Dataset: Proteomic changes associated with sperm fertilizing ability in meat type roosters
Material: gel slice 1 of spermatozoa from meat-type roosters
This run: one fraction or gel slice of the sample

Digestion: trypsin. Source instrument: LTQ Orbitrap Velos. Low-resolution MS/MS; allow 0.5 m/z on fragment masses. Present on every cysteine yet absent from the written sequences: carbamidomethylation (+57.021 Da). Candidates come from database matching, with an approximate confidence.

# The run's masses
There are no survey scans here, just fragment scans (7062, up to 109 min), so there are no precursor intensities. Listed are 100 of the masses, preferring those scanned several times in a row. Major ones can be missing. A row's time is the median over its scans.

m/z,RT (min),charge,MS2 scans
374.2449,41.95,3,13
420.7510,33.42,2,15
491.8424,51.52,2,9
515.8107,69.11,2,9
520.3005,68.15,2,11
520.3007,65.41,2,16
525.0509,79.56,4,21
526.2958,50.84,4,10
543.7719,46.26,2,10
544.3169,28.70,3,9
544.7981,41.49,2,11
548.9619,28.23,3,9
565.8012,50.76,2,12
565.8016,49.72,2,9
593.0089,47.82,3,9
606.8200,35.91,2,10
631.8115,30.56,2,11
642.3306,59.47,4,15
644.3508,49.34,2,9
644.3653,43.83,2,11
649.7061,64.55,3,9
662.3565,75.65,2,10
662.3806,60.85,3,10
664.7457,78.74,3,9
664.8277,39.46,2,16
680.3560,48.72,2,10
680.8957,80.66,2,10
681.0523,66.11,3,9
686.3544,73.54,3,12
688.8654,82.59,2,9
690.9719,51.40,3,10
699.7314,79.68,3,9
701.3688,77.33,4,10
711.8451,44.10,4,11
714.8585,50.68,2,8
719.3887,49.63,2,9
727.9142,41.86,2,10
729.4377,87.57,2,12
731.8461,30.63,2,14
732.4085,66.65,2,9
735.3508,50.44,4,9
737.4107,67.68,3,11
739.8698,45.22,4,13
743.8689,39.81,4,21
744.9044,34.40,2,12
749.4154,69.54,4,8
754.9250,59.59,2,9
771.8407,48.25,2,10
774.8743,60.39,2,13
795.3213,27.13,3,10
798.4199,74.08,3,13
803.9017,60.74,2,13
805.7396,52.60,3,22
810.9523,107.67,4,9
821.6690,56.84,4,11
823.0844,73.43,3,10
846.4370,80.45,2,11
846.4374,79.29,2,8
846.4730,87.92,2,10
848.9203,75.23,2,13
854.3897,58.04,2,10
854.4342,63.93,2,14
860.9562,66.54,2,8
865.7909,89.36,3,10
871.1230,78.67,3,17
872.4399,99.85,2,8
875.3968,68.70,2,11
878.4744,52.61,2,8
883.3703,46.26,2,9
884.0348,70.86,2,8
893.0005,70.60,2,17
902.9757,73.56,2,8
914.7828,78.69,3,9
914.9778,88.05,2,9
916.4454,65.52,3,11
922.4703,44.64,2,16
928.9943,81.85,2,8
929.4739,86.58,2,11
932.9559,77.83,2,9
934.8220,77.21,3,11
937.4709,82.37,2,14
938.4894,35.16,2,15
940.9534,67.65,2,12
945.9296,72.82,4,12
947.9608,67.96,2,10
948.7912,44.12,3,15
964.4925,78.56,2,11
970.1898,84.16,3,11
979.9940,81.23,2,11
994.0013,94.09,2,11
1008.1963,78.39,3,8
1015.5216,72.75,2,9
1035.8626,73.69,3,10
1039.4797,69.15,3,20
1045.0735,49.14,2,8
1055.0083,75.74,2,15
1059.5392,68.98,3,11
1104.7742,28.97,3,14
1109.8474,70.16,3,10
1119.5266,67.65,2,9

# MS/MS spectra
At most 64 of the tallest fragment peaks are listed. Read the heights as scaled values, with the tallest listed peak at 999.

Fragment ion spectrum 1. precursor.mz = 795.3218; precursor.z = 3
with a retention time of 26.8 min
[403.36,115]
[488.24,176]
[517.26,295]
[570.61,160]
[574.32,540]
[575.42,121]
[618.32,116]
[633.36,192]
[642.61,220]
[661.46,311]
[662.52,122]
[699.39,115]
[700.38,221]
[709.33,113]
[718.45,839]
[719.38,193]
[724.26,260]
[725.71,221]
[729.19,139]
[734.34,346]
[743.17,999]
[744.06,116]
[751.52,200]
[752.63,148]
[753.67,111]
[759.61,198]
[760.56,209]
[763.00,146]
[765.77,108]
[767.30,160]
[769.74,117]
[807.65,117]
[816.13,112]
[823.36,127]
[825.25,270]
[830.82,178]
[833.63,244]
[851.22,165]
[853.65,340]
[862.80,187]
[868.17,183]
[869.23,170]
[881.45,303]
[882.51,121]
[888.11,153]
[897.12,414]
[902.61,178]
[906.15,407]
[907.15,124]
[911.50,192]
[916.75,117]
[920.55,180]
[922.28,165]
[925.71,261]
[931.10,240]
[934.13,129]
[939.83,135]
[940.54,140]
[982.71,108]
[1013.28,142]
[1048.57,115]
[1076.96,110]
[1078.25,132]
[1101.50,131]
Candidate sequences:
* GGGGGGYGSGGSSYGSGGGSYGSGGGGGGGR 0.90
Matched peaks: y10 at 718.45, y8 at 574.32, b23-H2O^2 at 897.12, b23^2 at 906.15, b22-H2O^2 at 853.65, y9 at 661.46, y11 at 881.45, y7 at 517.26, y10+i at 719.38, y23^2 at 911.50, y22^2 at 868.17, b7-H2O at 488.24, y19^2 at 767.30, b14 at 1101.50, a12 at 823.36, y9+i at 662.52, y8+i at 575.42, y11+i at 882.51, y5 at 403.36, b28^2 at 1048.57, b29^2 at 1076.96

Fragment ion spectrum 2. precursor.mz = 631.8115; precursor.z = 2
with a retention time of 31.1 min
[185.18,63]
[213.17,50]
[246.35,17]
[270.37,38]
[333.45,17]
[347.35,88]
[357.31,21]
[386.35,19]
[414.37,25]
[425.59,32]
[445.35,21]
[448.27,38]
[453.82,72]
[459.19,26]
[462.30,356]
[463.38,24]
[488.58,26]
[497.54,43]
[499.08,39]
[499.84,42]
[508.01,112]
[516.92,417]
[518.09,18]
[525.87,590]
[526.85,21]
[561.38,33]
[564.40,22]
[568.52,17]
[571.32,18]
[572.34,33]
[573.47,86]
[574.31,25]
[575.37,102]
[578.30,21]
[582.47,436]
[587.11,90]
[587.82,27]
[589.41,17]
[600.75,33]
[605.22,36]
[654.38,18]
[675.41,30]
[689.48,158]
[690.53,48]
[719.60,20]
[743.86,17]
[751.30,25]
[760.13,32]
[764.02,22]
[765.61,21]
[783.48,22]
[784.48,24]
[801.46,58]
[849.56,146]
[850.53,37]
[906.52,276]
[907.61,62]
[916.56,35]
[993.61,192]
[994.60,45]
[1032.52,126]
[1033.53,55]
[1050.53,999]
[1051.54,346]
Candidate sequences:
* VIGSGCNLDTAR 0.99
Matched peaks: y10 at 1050.53, y10^2 at 525.87, y11^2 at 582.47, y10-H2O^2 at 516.92, y4 at 462.30, y10+i at 1051.54, y8 at 906.52, y9 at 993.61, y6 at 689.48, y7 at 849.56, y10-H2O at 1032.52, y5 at 575.37, y3 at 347.35, y11-H2O^2 at 573.47, y8^2 at 453.82, a2 at 185.18, y8+i at 907.61, b8 at 801.46, b2 at 213.17, y6+i at 690.53, y9+i at 994.60, b3 at 270.37, y7+i at 850.53, b9 at 916.56, b5 at 414.37, b8-NH3 at 784.48, y4+i at 463.38, b8-H2O at 783.48, b4 at 357.31, a5 at 386.35

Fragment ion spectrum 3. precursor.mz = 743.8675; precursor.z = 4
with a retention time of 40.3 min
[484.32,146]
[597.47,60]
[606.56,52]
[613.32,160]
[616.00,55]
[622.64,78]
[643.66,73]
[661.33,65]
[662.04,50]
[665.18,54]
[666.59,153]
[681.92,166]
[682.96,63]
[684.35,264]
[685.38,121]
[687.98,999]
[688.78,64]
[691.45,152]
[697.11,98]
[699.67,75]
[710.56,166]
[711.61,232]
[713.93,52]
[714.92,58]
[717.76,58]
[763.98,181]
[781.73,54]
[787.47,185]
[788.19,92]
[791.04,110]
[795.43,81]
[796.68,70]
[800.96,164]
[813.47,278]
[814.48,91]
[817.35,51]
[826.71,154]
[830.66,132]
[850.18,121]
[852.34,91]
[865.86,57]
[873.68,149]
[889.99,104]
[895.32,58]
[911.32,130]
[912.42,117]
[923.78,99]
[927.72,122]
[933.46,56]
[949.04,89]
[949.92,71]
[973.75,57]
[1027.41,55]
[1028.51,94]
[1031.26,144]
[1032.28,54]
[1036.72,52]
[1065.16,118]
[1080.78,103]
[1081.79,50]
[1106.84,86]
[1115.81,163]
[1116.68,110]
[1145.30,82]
Candidate sequences:
* KLLAM[Oxidation]GITGPEGHALSHSEDVEAEATHR 0.99
Matched peaks: b20^3 or b14-H2O^2 at 687.98, y7 at 813.47, y6 at 684.35, y21^2 at 1115.81, y5 at 613.32, y15^2 at 826.71, y4 at 484.32, b20^2 at 1031.26, y6+i at 685.38, y20^2 at 1065.16, y14^2 at 791.04, b21^2 at 1080.78, y17^2 at 923.78, b14^2 at 697.11, y7+i at 814.48, b22^2 at 1145.30, y7-H2O at 795.43, b13^2 at 661.33, b19^2 at 973.75, y19^2 at 1036.72

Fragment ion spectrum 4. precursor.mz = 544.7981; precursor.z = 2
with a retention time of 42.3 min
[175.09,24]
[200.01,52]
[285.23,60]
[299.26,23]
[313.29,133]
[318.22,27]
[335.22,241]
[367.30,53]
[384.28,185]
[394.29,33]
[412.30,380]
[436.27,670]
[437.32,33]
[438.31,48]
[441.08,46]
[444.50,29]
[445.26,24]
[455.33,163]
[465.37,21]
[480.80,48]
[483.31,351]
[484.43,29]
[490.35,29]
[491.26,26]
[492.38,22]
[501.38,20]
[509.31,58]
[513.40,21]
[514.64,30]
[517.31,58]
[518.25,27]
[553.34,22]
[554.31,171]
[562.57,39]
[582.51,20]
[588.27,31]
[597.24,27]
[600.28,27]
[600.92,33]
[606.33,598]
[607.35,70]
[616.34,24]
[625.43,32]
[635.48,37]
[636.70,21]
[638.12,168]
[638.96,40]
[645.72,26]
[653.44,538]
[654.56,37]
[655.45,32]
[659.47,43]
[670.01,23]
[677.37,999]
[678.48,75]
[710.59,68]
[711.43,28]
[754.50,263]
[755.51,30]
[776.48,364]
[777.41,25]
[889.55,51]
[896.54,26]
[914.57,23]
Candidate sequences:
* GAALVAAVTCR 0.99
Matched peaks: y6 at 677.37, y3 at 436.27, y5 at 606.33, b8 at 653.44, b5 at 412.30, y7 at 776.48, b6 at 483.31, b9 at 754.50, y2 at 335.22, a5 at 384.28, b7 at 554.31, a6 at 455.33, b4 at 313.29, y6+i at 678.48, y5+i at 607.35, a4 at 285.23, y4-H2O at 517.31, y8 at 889.55, y6-H2O at 659.47, b8+i at 654.56, b8-H2O at 635.48, y3+i at 437.32, b5-H2O at 394.29, a8 at 625.43, y5-H2O at 588.27, b9+i at 755.51, b6+i at 484.43, b10-H2O at 896.54, y7+i at 777.41, y1 at 175.09, b10 at 914.57, b6-H2O at 465.37

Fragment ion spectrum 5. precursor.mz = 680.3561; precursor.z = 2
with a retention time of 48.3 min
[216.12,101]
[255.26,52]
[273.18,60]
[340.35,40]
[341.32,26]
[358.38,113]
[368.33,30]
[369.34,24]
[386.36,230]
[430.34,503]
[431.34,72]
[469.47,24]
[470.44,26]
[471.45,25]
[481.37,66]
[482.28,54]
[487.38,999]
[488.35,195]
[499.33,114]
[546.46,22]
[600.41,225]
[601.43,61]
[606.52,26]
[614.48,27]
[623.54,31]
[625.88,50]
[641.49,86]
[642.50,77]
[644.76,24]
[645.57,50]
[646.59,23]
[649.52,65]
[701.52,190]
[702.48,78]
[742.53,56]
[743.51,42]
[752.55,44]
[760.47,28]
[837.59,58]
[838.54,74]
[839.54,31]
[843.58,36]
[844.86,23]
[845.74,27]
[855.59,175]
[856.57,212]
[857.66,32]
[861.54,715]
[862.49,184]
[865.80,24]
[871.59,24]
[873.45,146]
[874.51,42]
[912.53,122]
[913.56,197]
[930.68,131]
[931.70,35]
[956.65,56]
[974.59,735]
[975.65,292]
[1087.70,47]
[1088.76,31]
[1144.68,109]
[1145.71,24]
Candidate sequences:
* NTGIICTIGPASR 0.99
Matched peaks: y5 at 487.38, y9 at 974.59, y8 at 861.54, y4 at 430.34, y9+i at 975.65, b4 at 386.36, y6 at 600.41, b8-NH3 at 856.57, b9-NH3 at 913.56, y5+i at 488.35, y7 at 701.52, y8+i at 862.49, b8-H2O at 855.59, b8 at 873.45, b9 at 930.68, b9-H2O at 912.53, b5 at 499.33, a4 at 358.38, y11 at 1144.68, b2 at 216.12, b6-H2O at 641.49, y7+i at 702.48, b5-H2O at 481.37, y6+i at 601.43, b3 at 273.18, b7-H2O at 742.53, y9-H2O at 956.65, b3-H2O at 255.26, y10 at 1087.70, b8+i at 874.51, y8-H2O at 843.58, b9+i at 931.70, b8-NH3+i at 857.66, y10+i at 1088.76, y12^2 at 623.54, b4-H2O at 368.33, b7 at 760.47, y11+i at 1145.71

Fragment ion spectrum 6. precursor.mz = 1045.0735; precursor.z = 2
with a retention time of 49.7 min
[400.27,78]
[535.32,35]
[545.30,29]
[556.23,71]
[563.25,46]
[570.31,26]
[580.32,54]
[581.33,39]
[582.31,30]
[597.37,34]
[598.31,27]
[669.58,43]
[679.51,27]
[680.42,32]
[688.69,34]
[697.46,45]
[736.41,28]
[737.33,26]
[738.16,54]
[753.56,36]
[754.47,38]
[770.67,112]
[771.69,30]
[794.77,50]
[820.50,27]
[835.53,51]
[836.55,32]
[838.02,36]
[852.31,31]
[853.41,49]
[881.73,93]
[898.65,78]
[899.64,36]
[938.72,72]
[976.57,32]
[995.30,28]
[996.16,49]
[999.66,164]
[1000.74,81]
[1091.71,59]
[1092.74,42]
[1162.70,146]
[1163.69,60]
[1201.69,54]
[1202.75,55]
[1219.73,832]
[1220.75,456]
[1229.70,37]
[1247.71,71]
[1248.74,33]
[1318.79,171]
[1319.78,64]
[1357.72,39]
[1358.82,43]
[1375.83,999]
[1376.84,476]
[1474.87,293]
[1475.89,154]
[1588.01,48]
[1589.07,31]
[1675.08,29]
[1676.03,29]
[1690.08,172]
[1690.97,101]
Candidate sequences:
* VNNSSLVGVGYTQTLRPGVK 0.99
Matched peaks: y13 at 1375.83, y11 at 1219.73, y13+i at 1376.84, y11+i at 1220.75, y14 at 1474.87, b16 at 1690.08, y12 at 1318.79, y9 at 999.66, y14+i at 1475.89, y10 at 1162.70, y7 at 770.67, b16+i at 1690.97, y17^2 at 881.73, y9+i at 1000.74, y8 at 898.65, y4 at 400.27, y18^2 at 938.72, y11-NH3 at 1202.75, y14^2 at 738.16, y11-H2O at 1201.69, b9-NH3 at 853.41, y15 at 1588.01, b7-NH3 at 697.46, y6 at 669.58, y13-NH3 at 1358.82, y13-H2O at 1357.72, b8-NH3 at 754.47, y16^2 at 838.02, b6-H2O at 597.37, y15+i at 1589.07, y7+i at 771.69, y16+i at 1676.03, y16 at 1675.08

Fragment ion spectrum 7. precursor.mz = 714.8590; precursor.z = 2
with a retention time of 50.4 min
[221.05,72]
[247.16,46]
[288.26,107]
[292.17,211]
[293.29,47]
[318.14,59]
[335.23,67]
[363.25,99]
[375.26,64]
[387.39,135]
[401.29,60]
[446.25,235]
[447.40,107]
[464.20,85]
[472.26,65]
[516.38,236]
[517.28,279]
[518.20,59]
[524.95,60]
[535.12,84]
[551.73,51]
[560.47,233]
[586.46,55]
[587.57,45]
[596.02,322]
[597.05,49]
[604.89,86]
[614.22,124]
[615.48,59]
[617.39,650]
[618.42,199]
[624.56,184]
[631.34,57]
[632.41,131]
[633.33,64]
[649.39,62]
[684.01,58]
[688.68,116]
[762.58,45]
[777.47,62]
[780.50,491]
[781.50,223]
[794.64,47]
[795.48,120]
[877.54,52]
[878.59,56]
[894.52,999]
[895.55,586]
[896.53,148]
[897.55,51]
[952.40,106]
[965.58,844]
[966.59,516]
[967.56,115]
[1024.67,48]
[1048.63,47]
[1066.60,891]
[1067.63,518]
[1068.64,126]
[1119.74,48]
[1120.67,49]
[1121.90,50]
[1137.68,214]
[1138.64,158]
Candidate sequences:
* YGAATANYTEVLR 0.99
Matched peaks: y7 at 894.52, y9 at 1066.60, y8 at 965.58, y5 at 617.39, y7+i at 895.55, y9+i at 1067.63, y8+i at 966.59, y6 at 780.50, y11-H2O^2 at 596.02, b6-H2O at 517.28, y4 at 516.38, b5-H2O at 446.25, y10-H2O^2 at 560.47, y6+i at 781.50, y10 at 1137.68, b3 at 292.17, y5+i at 618.42, y12-H2O^2 at 624.56, y10+i at 1138.64, y3 at 387.39, b7-NH3 at 632.41, b8-NH3 at 795.48, y2 at 288.26, b4 at 363.25, y11^2 at 604.89, b5 at 464.20, b2 at 221.05, a4 at 335.23, b7-NH3+i at 633.33, b7 at 649.39, b6-H2O+i at 518.20, b7-H2O at 631.34, y7-NH3 at 877.54, y10-NH3 at 1120.67, y10-H2O at 1119.74, y9-H2O at 1048.63, y6-H2O at 762.58

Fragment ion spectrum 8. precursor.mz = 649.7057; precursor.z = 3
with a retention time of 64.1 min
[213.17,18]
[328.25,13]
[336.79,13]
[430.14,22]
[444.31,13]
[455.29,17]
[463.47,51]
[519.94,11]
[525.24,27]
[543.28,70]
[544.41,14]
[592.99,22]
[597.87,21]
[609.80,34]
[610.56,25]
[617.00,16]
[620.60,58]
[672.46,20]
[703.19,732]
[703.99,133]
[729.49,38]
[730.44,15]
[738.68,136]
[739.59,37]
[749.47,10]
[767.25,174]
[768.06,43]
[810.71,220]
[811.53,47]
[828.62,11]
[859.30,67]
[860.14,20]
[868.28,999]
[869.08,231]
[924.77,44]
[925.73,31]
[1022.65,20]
Candidate sequences:
* VLDSGAPIRIPVGPETLGR 0.99
Matched peaks: y17^2 at 868.28, y13^2 at 703.19, y16^2 at 810.71, y15^2 at 767.25, y14^2 at 738.68, b6 at 543.28, y9^2 at 463.47, y18^2 at 924.77, y7 at 729.49, b12^2 at 609.80, b6-H2O at 525.24, y11^2 at 597.87, b10 at 1022.65, y7+i at 730.44, b6+i at 544.41

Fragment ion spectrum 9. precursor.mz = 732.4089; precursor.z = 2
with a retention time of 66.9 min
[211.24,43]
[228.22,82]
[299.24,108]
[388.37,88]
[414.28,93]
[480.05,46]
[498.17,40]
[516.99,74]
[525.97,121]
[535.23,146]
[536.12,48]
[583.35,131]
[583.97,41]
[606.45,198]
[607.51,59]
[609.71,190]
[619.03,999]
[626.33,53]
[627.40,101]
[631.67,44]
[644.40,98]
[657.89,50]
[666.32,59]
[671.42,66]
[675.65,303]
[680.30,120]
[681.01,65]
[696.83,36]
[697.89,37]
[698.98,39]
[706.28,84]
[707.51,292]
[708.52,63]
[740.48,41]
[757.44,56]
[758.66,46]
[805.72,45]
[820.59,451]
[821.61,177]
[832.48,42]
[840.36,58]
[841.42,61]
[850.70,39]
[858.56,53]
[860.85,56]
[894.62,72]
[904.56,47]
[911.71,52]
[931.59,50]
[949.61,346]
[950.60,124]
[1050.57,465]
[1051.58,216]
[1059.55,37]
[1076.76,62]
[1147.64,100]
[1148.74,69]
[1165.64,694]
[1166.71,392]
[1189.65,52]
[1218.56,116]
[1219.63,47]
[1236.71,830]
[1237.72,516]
Candidate sequences:
* NLADTELTAFLKK 0.99
Matched peaks: y11^2 at 619.03, y11 at 1236.71, y10 at 1165.64, y11+i at 1237.72, y9 at 1050.57, y7 at 820.59, y10+i at 1166.71, y8 at 949.61, y12^2 at 675.65, y6 at 707.51, y9+i at 1051.58, y5 at 606.45, y7+i at 821.61, y4 at 535.23, y10^2 at 583.35, y8+i at 950.60, y9^2 at 525.97, b3 at 299.24, b6-NH3 at 627.40, y10-H2O at 1147.64, b6 at 644.40, b4 at 414.28, y3 at 388.37, b2 at 228.22, y6+i at 708.52, b8-NH3 at 841.42, y5+i at 607.51, b7 at 757.44, b8 at 858.56, b6-H2O at 626.33, b11 at 1189.65, y8-H2O at 931.59, y4+i at 536.12, b2-NH3 at 211.24, b7-NH3 at 740.48, b5-NH3 at 498.17, b10-NH3 at 1059.55

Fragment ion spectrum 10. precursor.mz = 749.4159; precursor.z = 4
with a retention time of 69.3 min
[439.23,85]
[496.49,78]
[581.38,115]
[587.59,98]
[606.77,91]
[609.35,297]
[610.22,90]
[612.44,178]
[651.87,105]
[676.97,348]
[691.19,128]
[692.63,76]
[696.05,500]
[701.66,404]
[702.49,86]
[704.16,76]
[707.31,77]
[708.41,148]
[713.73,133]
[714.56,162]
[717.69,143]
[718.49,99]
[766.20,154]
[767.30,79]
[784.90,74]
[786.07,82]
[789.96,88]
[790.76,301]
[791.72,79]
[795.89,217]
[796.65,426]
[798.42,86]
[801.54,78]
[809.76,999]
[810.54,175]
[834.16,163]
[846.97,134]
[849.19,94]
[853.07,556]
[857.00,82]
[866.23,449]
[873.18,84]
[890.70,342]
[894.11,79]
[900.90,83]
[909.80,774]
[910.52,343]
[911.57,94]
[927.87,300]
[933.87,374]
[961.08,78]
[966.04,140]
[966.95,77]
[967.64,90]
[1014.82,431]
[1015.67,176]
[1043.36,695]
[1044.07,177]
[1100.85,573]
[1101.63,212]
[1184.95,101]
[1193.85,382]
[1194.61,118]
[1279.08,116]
Candidate sequences:
* PVELGLWDGPLSLSEVEQKPAHPLRVK 0.99
Matched peaks: y14^2 at 809.76, y16^2 at 909.80, y19^2 at 1043.36, y20^2 at 1100.85, y23^3 at 853.07, y19^3 at 696.05, y15^2 at 866.23, y18^2 at 1014.82, y12^2 at 701.66, y21^2 at 1193.85, y25^3 at 933.87, y18^3 at 676.97, b8 at 910.52, y24^3 at 890.70, b6 at 609.35, y5 at 612.44, y22^3 at 834.16, y13^2 at 766.20, y17^2 at 966.04, b16^2 at 846.97, y23^2 at 1279.08, a6 at 581.38, y11^2 at 651.87, y10^2 at 587.59, b6+i at 610.22, b9 at 967.64, b4 at 439.23, b5 at 496.49

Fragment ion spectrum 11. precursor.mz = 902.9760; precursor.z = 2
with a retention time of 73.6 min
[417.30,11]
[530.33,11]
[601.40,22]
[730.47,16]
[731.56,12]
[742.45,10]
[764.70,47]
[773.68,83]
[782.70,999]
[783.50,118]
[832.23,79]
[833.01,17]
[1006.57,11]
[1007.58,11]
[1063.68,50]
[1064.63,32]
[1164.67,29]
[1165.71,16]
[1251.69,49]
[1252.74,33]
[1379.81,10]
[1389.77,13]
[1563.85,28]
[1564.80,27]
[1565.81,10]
Candidate sequences:
* AAVPSGASTGIYEALELR 0.99
Matched peaks: y15^2 at 782.70, y15-H2O^2 at 773.68, y16^2 at 832.23, y9 at 1063.68, y11 at 1251.69, y11+i at 1252.74, y9+i at 1064.63, y10 at 1164.67, y15 at 1563.85, y15+i at 1564.80, y5 at 601.40, y6 at 730.47, y10+i at 1165.71, y8 at 1006.57, y4 at 530.33, y3 at 417.30, b9 at 742.45

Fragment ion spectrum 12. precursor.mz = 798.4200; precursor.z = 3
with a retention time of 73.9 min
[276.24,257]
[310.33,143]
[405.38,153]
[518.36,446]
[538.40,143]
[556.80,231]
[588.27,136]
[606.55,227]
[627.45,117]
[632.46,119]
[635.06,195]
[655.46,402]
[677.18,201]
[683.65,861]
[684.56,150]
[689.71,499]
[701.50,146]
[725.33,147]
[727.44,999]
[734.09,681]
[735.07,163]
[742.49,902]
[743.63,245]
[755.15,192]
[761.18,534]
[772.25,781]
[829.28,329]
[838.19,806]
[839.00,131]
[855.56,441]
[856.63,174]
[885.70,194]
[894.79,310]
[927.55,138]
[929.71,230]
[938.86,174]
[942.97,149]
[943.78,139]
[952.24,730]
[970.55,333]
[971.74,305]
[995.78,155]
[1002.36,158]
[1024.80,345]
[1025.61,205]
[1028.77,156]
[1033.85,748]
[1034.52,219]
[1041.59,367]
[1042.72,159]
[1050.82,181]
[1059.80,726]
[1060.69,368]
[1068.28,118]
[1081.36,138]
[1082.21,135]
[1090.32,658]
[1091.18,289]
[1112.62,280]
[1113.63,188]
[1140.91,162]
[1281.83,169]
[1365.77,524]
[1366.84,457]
Candidate sequences:
* LTLYDIAHTPGVAADLSHIETR 0.99
Matched peaks: y20^3 at 727.44, y6 at 742.49, y13^2 at 683.65, y16^2 at 838.19, y19^2 at 1033.85, y18^2 at 952.24, b20^2 at 1059.80, y14^2 at 734.09, y20^2 at 1090.32, y21^3 or b15-H2O^2 at 761.18, y13 at 1365.77, y19^3 at 689.71, y13+i at 1366.84, y4 at 518.36, y7 at 855.56, y5 at 655.46, y9 at 1041.59, y8 at 970.55, y17^2 at 894.79, y10 at 1112.62, y2 at 276.24, y6+i at 743.63, y10^2 at 556.80, b18-H2O^2 at 929.71, y11^2 at 606.55, b13^2 at 677.18, y12^2 at 635.06, y17-H2O^2 at 885.70, y10+i at 1113.63, b20-H2O^2 at 1050.82, y7+i at 856.63, b18^2 at 938.86, b12 at 1281.83, y21^2 at 1140.91, y9+i at 1042.72, y3 at 405.38, b6-H2O at 701.50, b3-H2O at 310.33, b8 at 927.55, b5-H2O at 588.27, b12-H2O^2 at 632.46

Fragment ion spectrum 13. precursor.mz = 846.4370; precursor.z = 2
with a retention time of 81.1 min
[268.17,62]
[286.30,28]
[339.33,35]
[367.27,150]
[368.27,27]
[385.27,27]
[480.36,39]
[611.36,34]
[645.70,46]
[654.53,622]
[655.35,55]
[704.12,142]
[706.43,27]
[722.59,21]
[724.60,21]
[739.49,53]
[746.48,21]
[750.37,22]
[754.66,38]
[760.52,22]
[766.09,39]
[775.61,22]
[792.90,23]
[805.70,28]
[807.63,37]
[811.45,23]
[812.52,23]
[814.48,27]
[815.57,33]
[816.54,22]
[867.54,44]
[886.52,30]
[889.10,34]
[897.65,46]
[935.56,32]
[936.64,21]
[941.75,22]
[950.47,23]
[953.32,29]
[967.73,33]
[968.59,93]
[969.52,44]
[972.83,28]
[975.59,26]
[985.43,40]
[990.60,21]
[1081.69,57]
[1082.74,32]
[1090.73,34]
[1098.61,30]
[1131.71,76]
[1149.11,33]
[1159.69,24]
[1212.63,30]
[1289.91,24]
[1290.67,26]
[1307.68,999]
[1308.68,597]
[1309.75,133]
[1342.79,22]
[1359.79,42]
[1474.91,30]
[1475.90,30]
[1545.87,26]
Candidate sequences:
* ALTVPELTQQMFDAK 0.99
Matched peaks: y11 at 1307.68, y11^2 at 654.53, y11+i at 1308.68, b4-H2O at 367.27, y12^2 at 704.12, y8 at 968.59, b3-H2O at 268.17, y6 at 739.49, y8+i at 969.52, y7 at 867.54, b12 at 1359.79, y4 at 480.36, y13^2 at 754.66, b8-H2O at 807.63, b9-H2O at 935.56, b11 at 1212.63, b13 at 1474.91, b13+i at 1475.90, b3 at 286.30, b4 at 385.27, b7-H2O at 706.43, y11-NH3 at 1290.67, b14 at 1545.87, y8-H2O at 950.47, b12-NH3 at 1342.79, b7 at 724.60

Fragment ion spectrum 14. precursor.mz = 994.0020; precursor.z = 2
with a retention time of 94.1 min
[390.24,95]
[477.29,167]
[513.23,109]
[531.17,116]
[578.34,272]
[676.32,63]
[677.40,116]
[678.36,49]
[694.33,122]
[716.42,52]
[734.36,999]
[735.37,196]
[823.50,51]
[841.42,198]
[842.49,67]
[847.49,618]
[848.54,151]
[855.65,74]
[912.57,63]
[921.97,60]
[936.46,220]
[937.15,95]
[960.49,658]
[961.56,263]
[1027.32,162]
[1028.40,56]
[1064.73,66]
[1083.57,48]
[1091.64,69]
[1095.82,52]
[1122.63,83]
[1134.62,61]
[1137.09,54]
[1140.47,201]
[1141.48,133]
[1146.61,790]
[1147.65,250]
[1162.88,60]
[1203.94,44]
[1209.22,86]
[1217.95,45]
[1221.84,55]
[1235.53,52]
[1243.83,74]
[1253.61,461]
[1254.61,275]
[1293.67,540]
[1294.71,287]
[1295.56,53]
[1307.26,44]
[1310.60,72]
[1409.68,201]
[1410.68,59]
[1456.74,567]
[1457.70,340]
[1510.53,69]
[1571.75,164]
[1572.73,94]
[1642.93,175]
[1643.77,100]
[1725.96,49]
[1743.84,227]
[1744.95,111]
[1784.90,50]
Candidate sequences:
* DKTADYFWLIGVTSWGK 0.99
Matched peaks: y7 at 734.36, y10 at 1146.61, y9 at 960.49, y8 at 847.49, y12 at 1456.74, y11 at 1293.67, b10 at 1253.61, y12+i at 1457.70, y11+i at 1294.71, b10+i at 1254.61, y5 at 578.34, y9+i at 961.56, y10+i at 1147.65, y15 at 1743.84, y16^2 at 936.46, b12 at 1409.68, b9 at 1140.47, b7 at 841.42, y7+i at 735.37, y14 at 1642.93, y4 at 477.29, y13 at 1571.75, b8 at 1027.32, y8+i at 848.54, b9+i at 1141.48, b6 at 694.33, b5 at 531.17, y6 at 677.40, y15+i at 1744.95, b5-H2O at 513.23, y14+i at 1643.77, y3 at 390.24, y13+i at 1572.73, b9-H2O at 1122.63, b11 at 1310.60, b7+i at 842.49, b6-H2O at 676.32, b12+i at 1410.68, b8+i at 1028.40, y7-H2O at 716.42, b10-H2O at 1235.53, y15-H2O at 1725.96, y6+i at 678.36

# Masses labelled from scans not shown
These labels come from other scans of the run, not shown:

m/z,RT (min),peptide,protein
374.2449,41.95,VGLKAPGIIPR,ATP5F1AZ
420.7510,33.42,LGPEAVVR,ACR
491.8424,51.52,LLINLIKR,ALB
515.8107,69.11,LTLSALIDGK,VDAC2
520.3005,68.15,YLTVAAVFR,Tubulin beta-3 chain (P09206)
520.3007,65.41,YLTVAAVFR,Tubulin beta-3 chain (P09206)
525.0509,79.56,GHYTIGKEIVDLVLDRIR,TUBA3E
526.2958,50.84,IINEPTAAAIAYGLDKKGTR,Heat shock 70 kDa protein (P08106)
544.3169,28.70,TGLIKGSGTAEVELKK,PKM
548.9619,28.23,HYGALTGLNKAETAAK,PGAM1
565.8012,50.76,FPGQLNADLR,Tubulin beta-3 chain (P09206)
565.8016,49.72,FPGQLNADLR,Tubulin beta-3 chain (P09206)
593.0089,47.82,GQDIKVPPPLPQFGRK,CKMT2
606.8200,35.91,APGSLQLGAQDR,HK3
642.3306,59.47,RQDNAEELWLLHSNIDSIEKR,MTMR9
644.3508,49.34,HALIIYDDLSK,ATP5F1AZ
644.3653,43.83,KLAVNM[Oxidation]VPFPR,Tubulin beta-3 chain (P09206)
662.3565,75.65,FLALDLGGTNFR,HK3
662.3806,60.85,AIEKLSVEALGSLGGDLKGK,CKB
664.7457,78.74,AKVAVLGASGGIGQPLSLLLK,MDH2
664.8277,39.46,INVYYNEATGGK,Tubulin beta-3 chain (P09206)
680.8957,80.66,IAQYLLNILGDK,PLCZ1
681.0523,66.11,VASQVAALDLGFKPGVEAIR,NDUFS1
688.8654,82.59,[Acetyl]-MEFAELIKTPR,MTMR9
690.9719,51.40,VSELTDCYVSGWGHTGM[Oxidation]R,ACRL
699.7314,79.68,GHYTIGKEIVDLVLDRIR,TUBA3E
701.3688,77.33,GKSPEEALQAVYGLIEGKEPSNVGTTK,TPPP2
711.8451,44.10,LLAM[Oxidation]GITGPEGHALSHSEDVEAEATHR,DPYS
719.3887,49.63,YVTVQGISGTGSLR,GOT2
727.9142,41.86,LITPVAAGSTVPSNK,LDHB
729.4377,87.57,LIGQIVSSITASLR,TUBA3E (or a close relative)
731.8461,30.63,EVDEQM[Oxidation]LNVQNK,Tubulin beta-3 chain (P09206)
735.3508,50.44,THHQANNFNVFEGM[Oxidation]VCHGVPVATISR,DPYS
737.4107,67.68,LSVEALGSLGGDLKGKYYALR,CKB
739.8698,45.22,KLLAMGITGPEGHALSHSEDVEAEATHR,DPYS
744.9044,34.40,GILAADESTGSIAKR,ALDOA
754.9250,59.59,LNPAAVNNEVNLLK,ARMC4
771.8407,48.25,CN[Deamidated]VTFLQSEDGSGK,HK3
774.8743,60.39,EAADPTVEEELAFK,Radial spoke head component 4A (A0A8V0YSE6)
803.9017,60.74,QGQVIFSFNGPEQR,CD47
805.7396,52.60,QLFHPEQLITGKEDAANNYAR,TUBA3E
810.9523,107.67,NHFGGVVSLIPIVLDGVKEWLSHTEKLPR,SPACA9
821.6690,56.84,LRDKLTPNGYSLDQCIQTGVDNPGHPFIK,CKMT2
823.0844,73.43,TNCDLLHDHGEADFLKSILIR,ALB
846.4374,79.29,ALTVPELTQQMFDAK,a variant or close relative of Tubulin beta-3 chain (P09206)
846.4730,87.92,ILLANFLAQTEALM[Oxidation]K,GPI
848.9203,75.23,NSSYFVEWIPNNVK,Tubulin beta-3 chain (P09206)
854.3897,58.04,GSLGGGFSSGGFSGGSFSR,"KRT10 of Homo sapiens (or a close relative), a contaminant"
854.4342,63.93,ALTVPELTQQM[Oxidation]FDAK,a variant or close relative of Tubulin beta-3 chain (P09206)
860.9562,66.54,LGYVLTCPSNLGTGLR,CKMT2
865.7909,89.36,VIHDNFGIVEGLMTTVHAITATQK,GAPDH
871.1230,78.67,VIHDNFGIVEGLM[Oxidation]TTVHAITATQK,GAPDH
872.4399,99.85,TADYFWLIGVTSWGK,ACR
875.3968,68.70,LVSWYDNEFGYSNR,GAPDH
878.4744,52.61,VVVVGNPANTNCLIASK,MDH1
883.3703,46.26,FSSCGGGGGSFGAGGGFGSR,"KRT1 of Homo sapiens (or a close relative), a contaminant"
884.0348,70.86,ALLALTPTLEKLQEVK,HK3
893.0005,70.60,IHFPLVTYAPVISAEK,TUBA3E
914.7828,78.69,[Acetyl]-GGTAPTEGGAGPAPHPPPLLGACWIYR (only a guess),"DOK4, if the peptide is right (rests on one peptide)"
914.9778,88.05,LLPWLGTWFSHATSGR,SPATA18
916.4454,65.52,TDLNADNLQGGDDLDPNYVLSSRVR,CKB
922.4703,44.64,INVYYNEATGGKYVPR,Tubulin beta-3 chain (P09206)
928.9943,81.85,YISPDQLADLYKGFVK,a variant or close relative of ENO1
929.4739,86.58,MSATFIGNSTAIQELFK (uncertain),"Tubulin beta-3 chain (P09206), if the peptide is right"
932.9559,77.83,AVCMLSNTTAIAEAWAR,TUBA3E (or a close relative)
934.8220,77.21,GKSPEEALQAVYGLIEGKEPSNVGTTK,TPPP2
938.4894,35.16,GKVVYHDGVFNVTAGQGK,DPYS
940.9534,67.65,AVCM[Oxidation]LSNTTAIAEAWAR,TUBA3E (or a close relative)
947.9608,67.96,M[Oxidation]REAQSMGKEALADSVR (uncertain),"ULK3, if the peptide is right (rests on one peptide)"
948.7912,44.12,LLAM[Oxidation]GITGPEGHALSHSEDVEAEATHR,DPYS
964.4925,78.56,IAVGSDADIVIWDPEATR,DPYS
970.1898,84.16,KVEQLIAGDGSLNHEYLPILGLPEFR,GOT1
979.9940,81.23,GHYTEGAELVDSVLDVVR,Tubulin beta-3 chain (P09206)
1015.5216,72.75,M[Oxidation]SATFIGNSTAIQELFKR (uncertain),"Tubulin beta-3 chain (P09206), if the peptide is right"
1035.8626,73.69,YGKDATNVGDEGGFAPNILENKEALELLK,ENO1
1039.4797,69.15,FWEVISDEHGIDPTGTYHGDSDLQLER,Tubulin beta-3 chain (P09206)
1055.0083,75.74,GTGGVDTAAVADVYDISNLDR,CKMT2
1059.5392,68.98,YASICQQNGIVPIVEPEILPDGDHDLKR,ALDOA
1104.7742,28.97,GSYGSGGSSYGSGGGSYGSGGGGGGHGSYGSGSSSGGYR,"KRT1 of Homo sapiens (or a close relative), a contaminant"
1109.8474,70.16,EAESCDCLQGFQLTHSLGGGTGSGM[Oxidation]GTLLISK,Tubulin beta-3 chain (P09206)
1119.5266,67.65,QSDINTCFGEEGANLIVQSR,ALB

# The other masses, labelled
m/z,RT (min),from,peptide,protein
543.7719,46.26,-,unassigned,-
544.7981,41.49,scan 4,GAALVAAVTCR,HK3
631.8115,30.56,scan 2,VIGSGCNLDTAR,LDHB
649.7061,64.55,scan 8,VLDSGAPIRIPVGPETLGR,ATP5F1B
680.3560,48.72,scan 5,NTGIICTIGPASR,PKM
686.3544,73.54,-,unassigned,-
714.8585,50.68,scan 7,YGAATANYTEVLR,GPD2
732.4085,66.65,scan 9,NLADTELTAFLKK,PLCZ1
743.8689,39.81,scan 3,KLLAM[Oxidation]GITGPEGHALSHSEDVEAEATHR,DPYS
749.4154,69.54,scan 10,PVELGLWDGPLSLSEVEQKPAHPLRVK,PEBP1
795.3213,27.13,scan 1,GGGGGGYGSGGSSYGSGGGSYGSGGGGGGGR,"KRT1 of Homo sapiens (or a close relative), a contaminant"
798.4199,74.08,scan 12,LTLYDIAHTPGVAADLSHIETR,MDH2
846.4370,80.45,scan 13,ALTVPELTQQMFDAK,a variant or close relative of Tubulin beta-3 chain (P09206)
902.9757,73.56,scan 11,AAVPSGASTGIYEALELR,ENO1 (or a close relative)
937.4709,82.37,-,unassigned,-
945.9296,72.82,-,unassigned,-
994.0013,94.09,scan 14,DKTADYFWLIGVTSWGK,ACR
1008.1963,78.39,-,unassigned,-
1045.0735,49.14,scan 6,VNNSSLVGVGYTQTLRPGVK,VDAC2

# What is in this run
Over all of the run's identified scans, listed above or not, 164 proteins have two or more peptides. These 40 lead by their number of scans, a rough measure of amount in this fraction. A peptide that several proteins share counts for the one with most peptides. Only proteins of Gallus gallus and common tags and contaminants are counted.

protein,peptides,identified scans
Tubulin beta-3 chain (P09206),27,703
"Albumin (ALB, P19121)",40,347
"Tubulin alpha chain (TUBA3E, F1NWX0)",23,344
"hexokinase (HK3, A0A8V0Y5M6)",31,310
"Dihydropyrimidinase (DPYS, A0A8V0YK52)",21,279
"Creatine kinase B-type (CKB, P05122)",29,271
"Serine protease 1 (PRSS1, P00760, Bos taurus), a common contaminant",6,246
"Alpha-enolase (ENO1, P51913)",34,217
"Creatine kinase S-type, mitochondrial (CKMT2, P11009)",28,206
"Fructose-bisphosphate aldolase (ALDOA, A0A8V0X091)",21,188
"Tubulin polymerization promoting protein family member 2 (TPPP2, A0A8V0YA00)",17,173
"Acrosin (ACRL, A0A8V0Y0N1)",8,133
"Glyceraldehyde-3-phosphate dehydrogenase (GAPDH, P00356)",12,123
"ATP synthase F(1) complex catalytic subunit beta, mitochondrial (ATP5F1B, Q5ZLC5)",20,121
"Solute carrier family 2, facilitated glucose transporter member 3 (SLC2A3, P28568)",12,107
"L-lactate dehydrogenase B chain (LDHB, P00337)",14,105
"ATP synthase subunit alpha (ATP5F1AZ, A0A1D5PN54)",18,104
"1-phosphatidylinositol 4,5-bisphosphate phosphodiesterase zeta-1 (PLCZ1, Q2VRL0)",20,102
Ovotransferrin (P02789),21,96
"Malate dehydrogenase (MDH2, E1BVT3)",14,93
"Keratin, type II cytoskeletal 1 (KRT1, P04264, Homo sapiens), a common contaminant",13,92
"Acrosin (ACR, A0A1D5NYZ9)",9,91
"Non-selective voltage-gated ion channel VDAC2 (VDAC2, A0A8V0ZV58)",14,83
"Aspartate aminotransferase, mitochondrial (GOT2, P00508)",17,81
"Aspartate aminotransferase, cytoplasmic (GOT1, P00504)",14,80
"Pyruvate kinase PKM (PKM, P00548)",17,78
"Heat shock cognate 71 kDa protein (HSPA8, O73885)",19,74
"Glycerol-3-phosphate dehydrogenase (GPD2, F1NCA2)",15,71
"Aconitate hydratase, mitochondrial (ACO2, Q8AYI3)",18,70
"Phosphoglycerate kinase (PGK, P51903)",15,57
"Mitochondria-eating protein (SPATA18, E1BW58)",7,47
"Glucose-6-phosphate isomerase (GPI, A0A8V0XXA9)",11,46
"Importin-5 (IPO5, A0A8V0XP15)",15,45
"Triosephosphate isomerase (TPI1, P00940)",12,44
"Malate dehydrogenase, cytoplasmic (MDH1, Q5ZME2)",12,43
"Phosphatidylethanolamine-binding protein 1 (PEBP1, A0A8V0ZTA5)",8,43
"Radial spoke head component 4A (LOC107049033, A0A8V0YSE6)",10,42
"Myotubularin-related protein 9 (MTMR9, A0A8V0YK87)",8,41
Heat shock 70 kDa protein (P08106),10,39
"Long-chain-fatty-acid--CoA ligase ACSBG2 (ACSBG2, Q5ZKR7)",14,38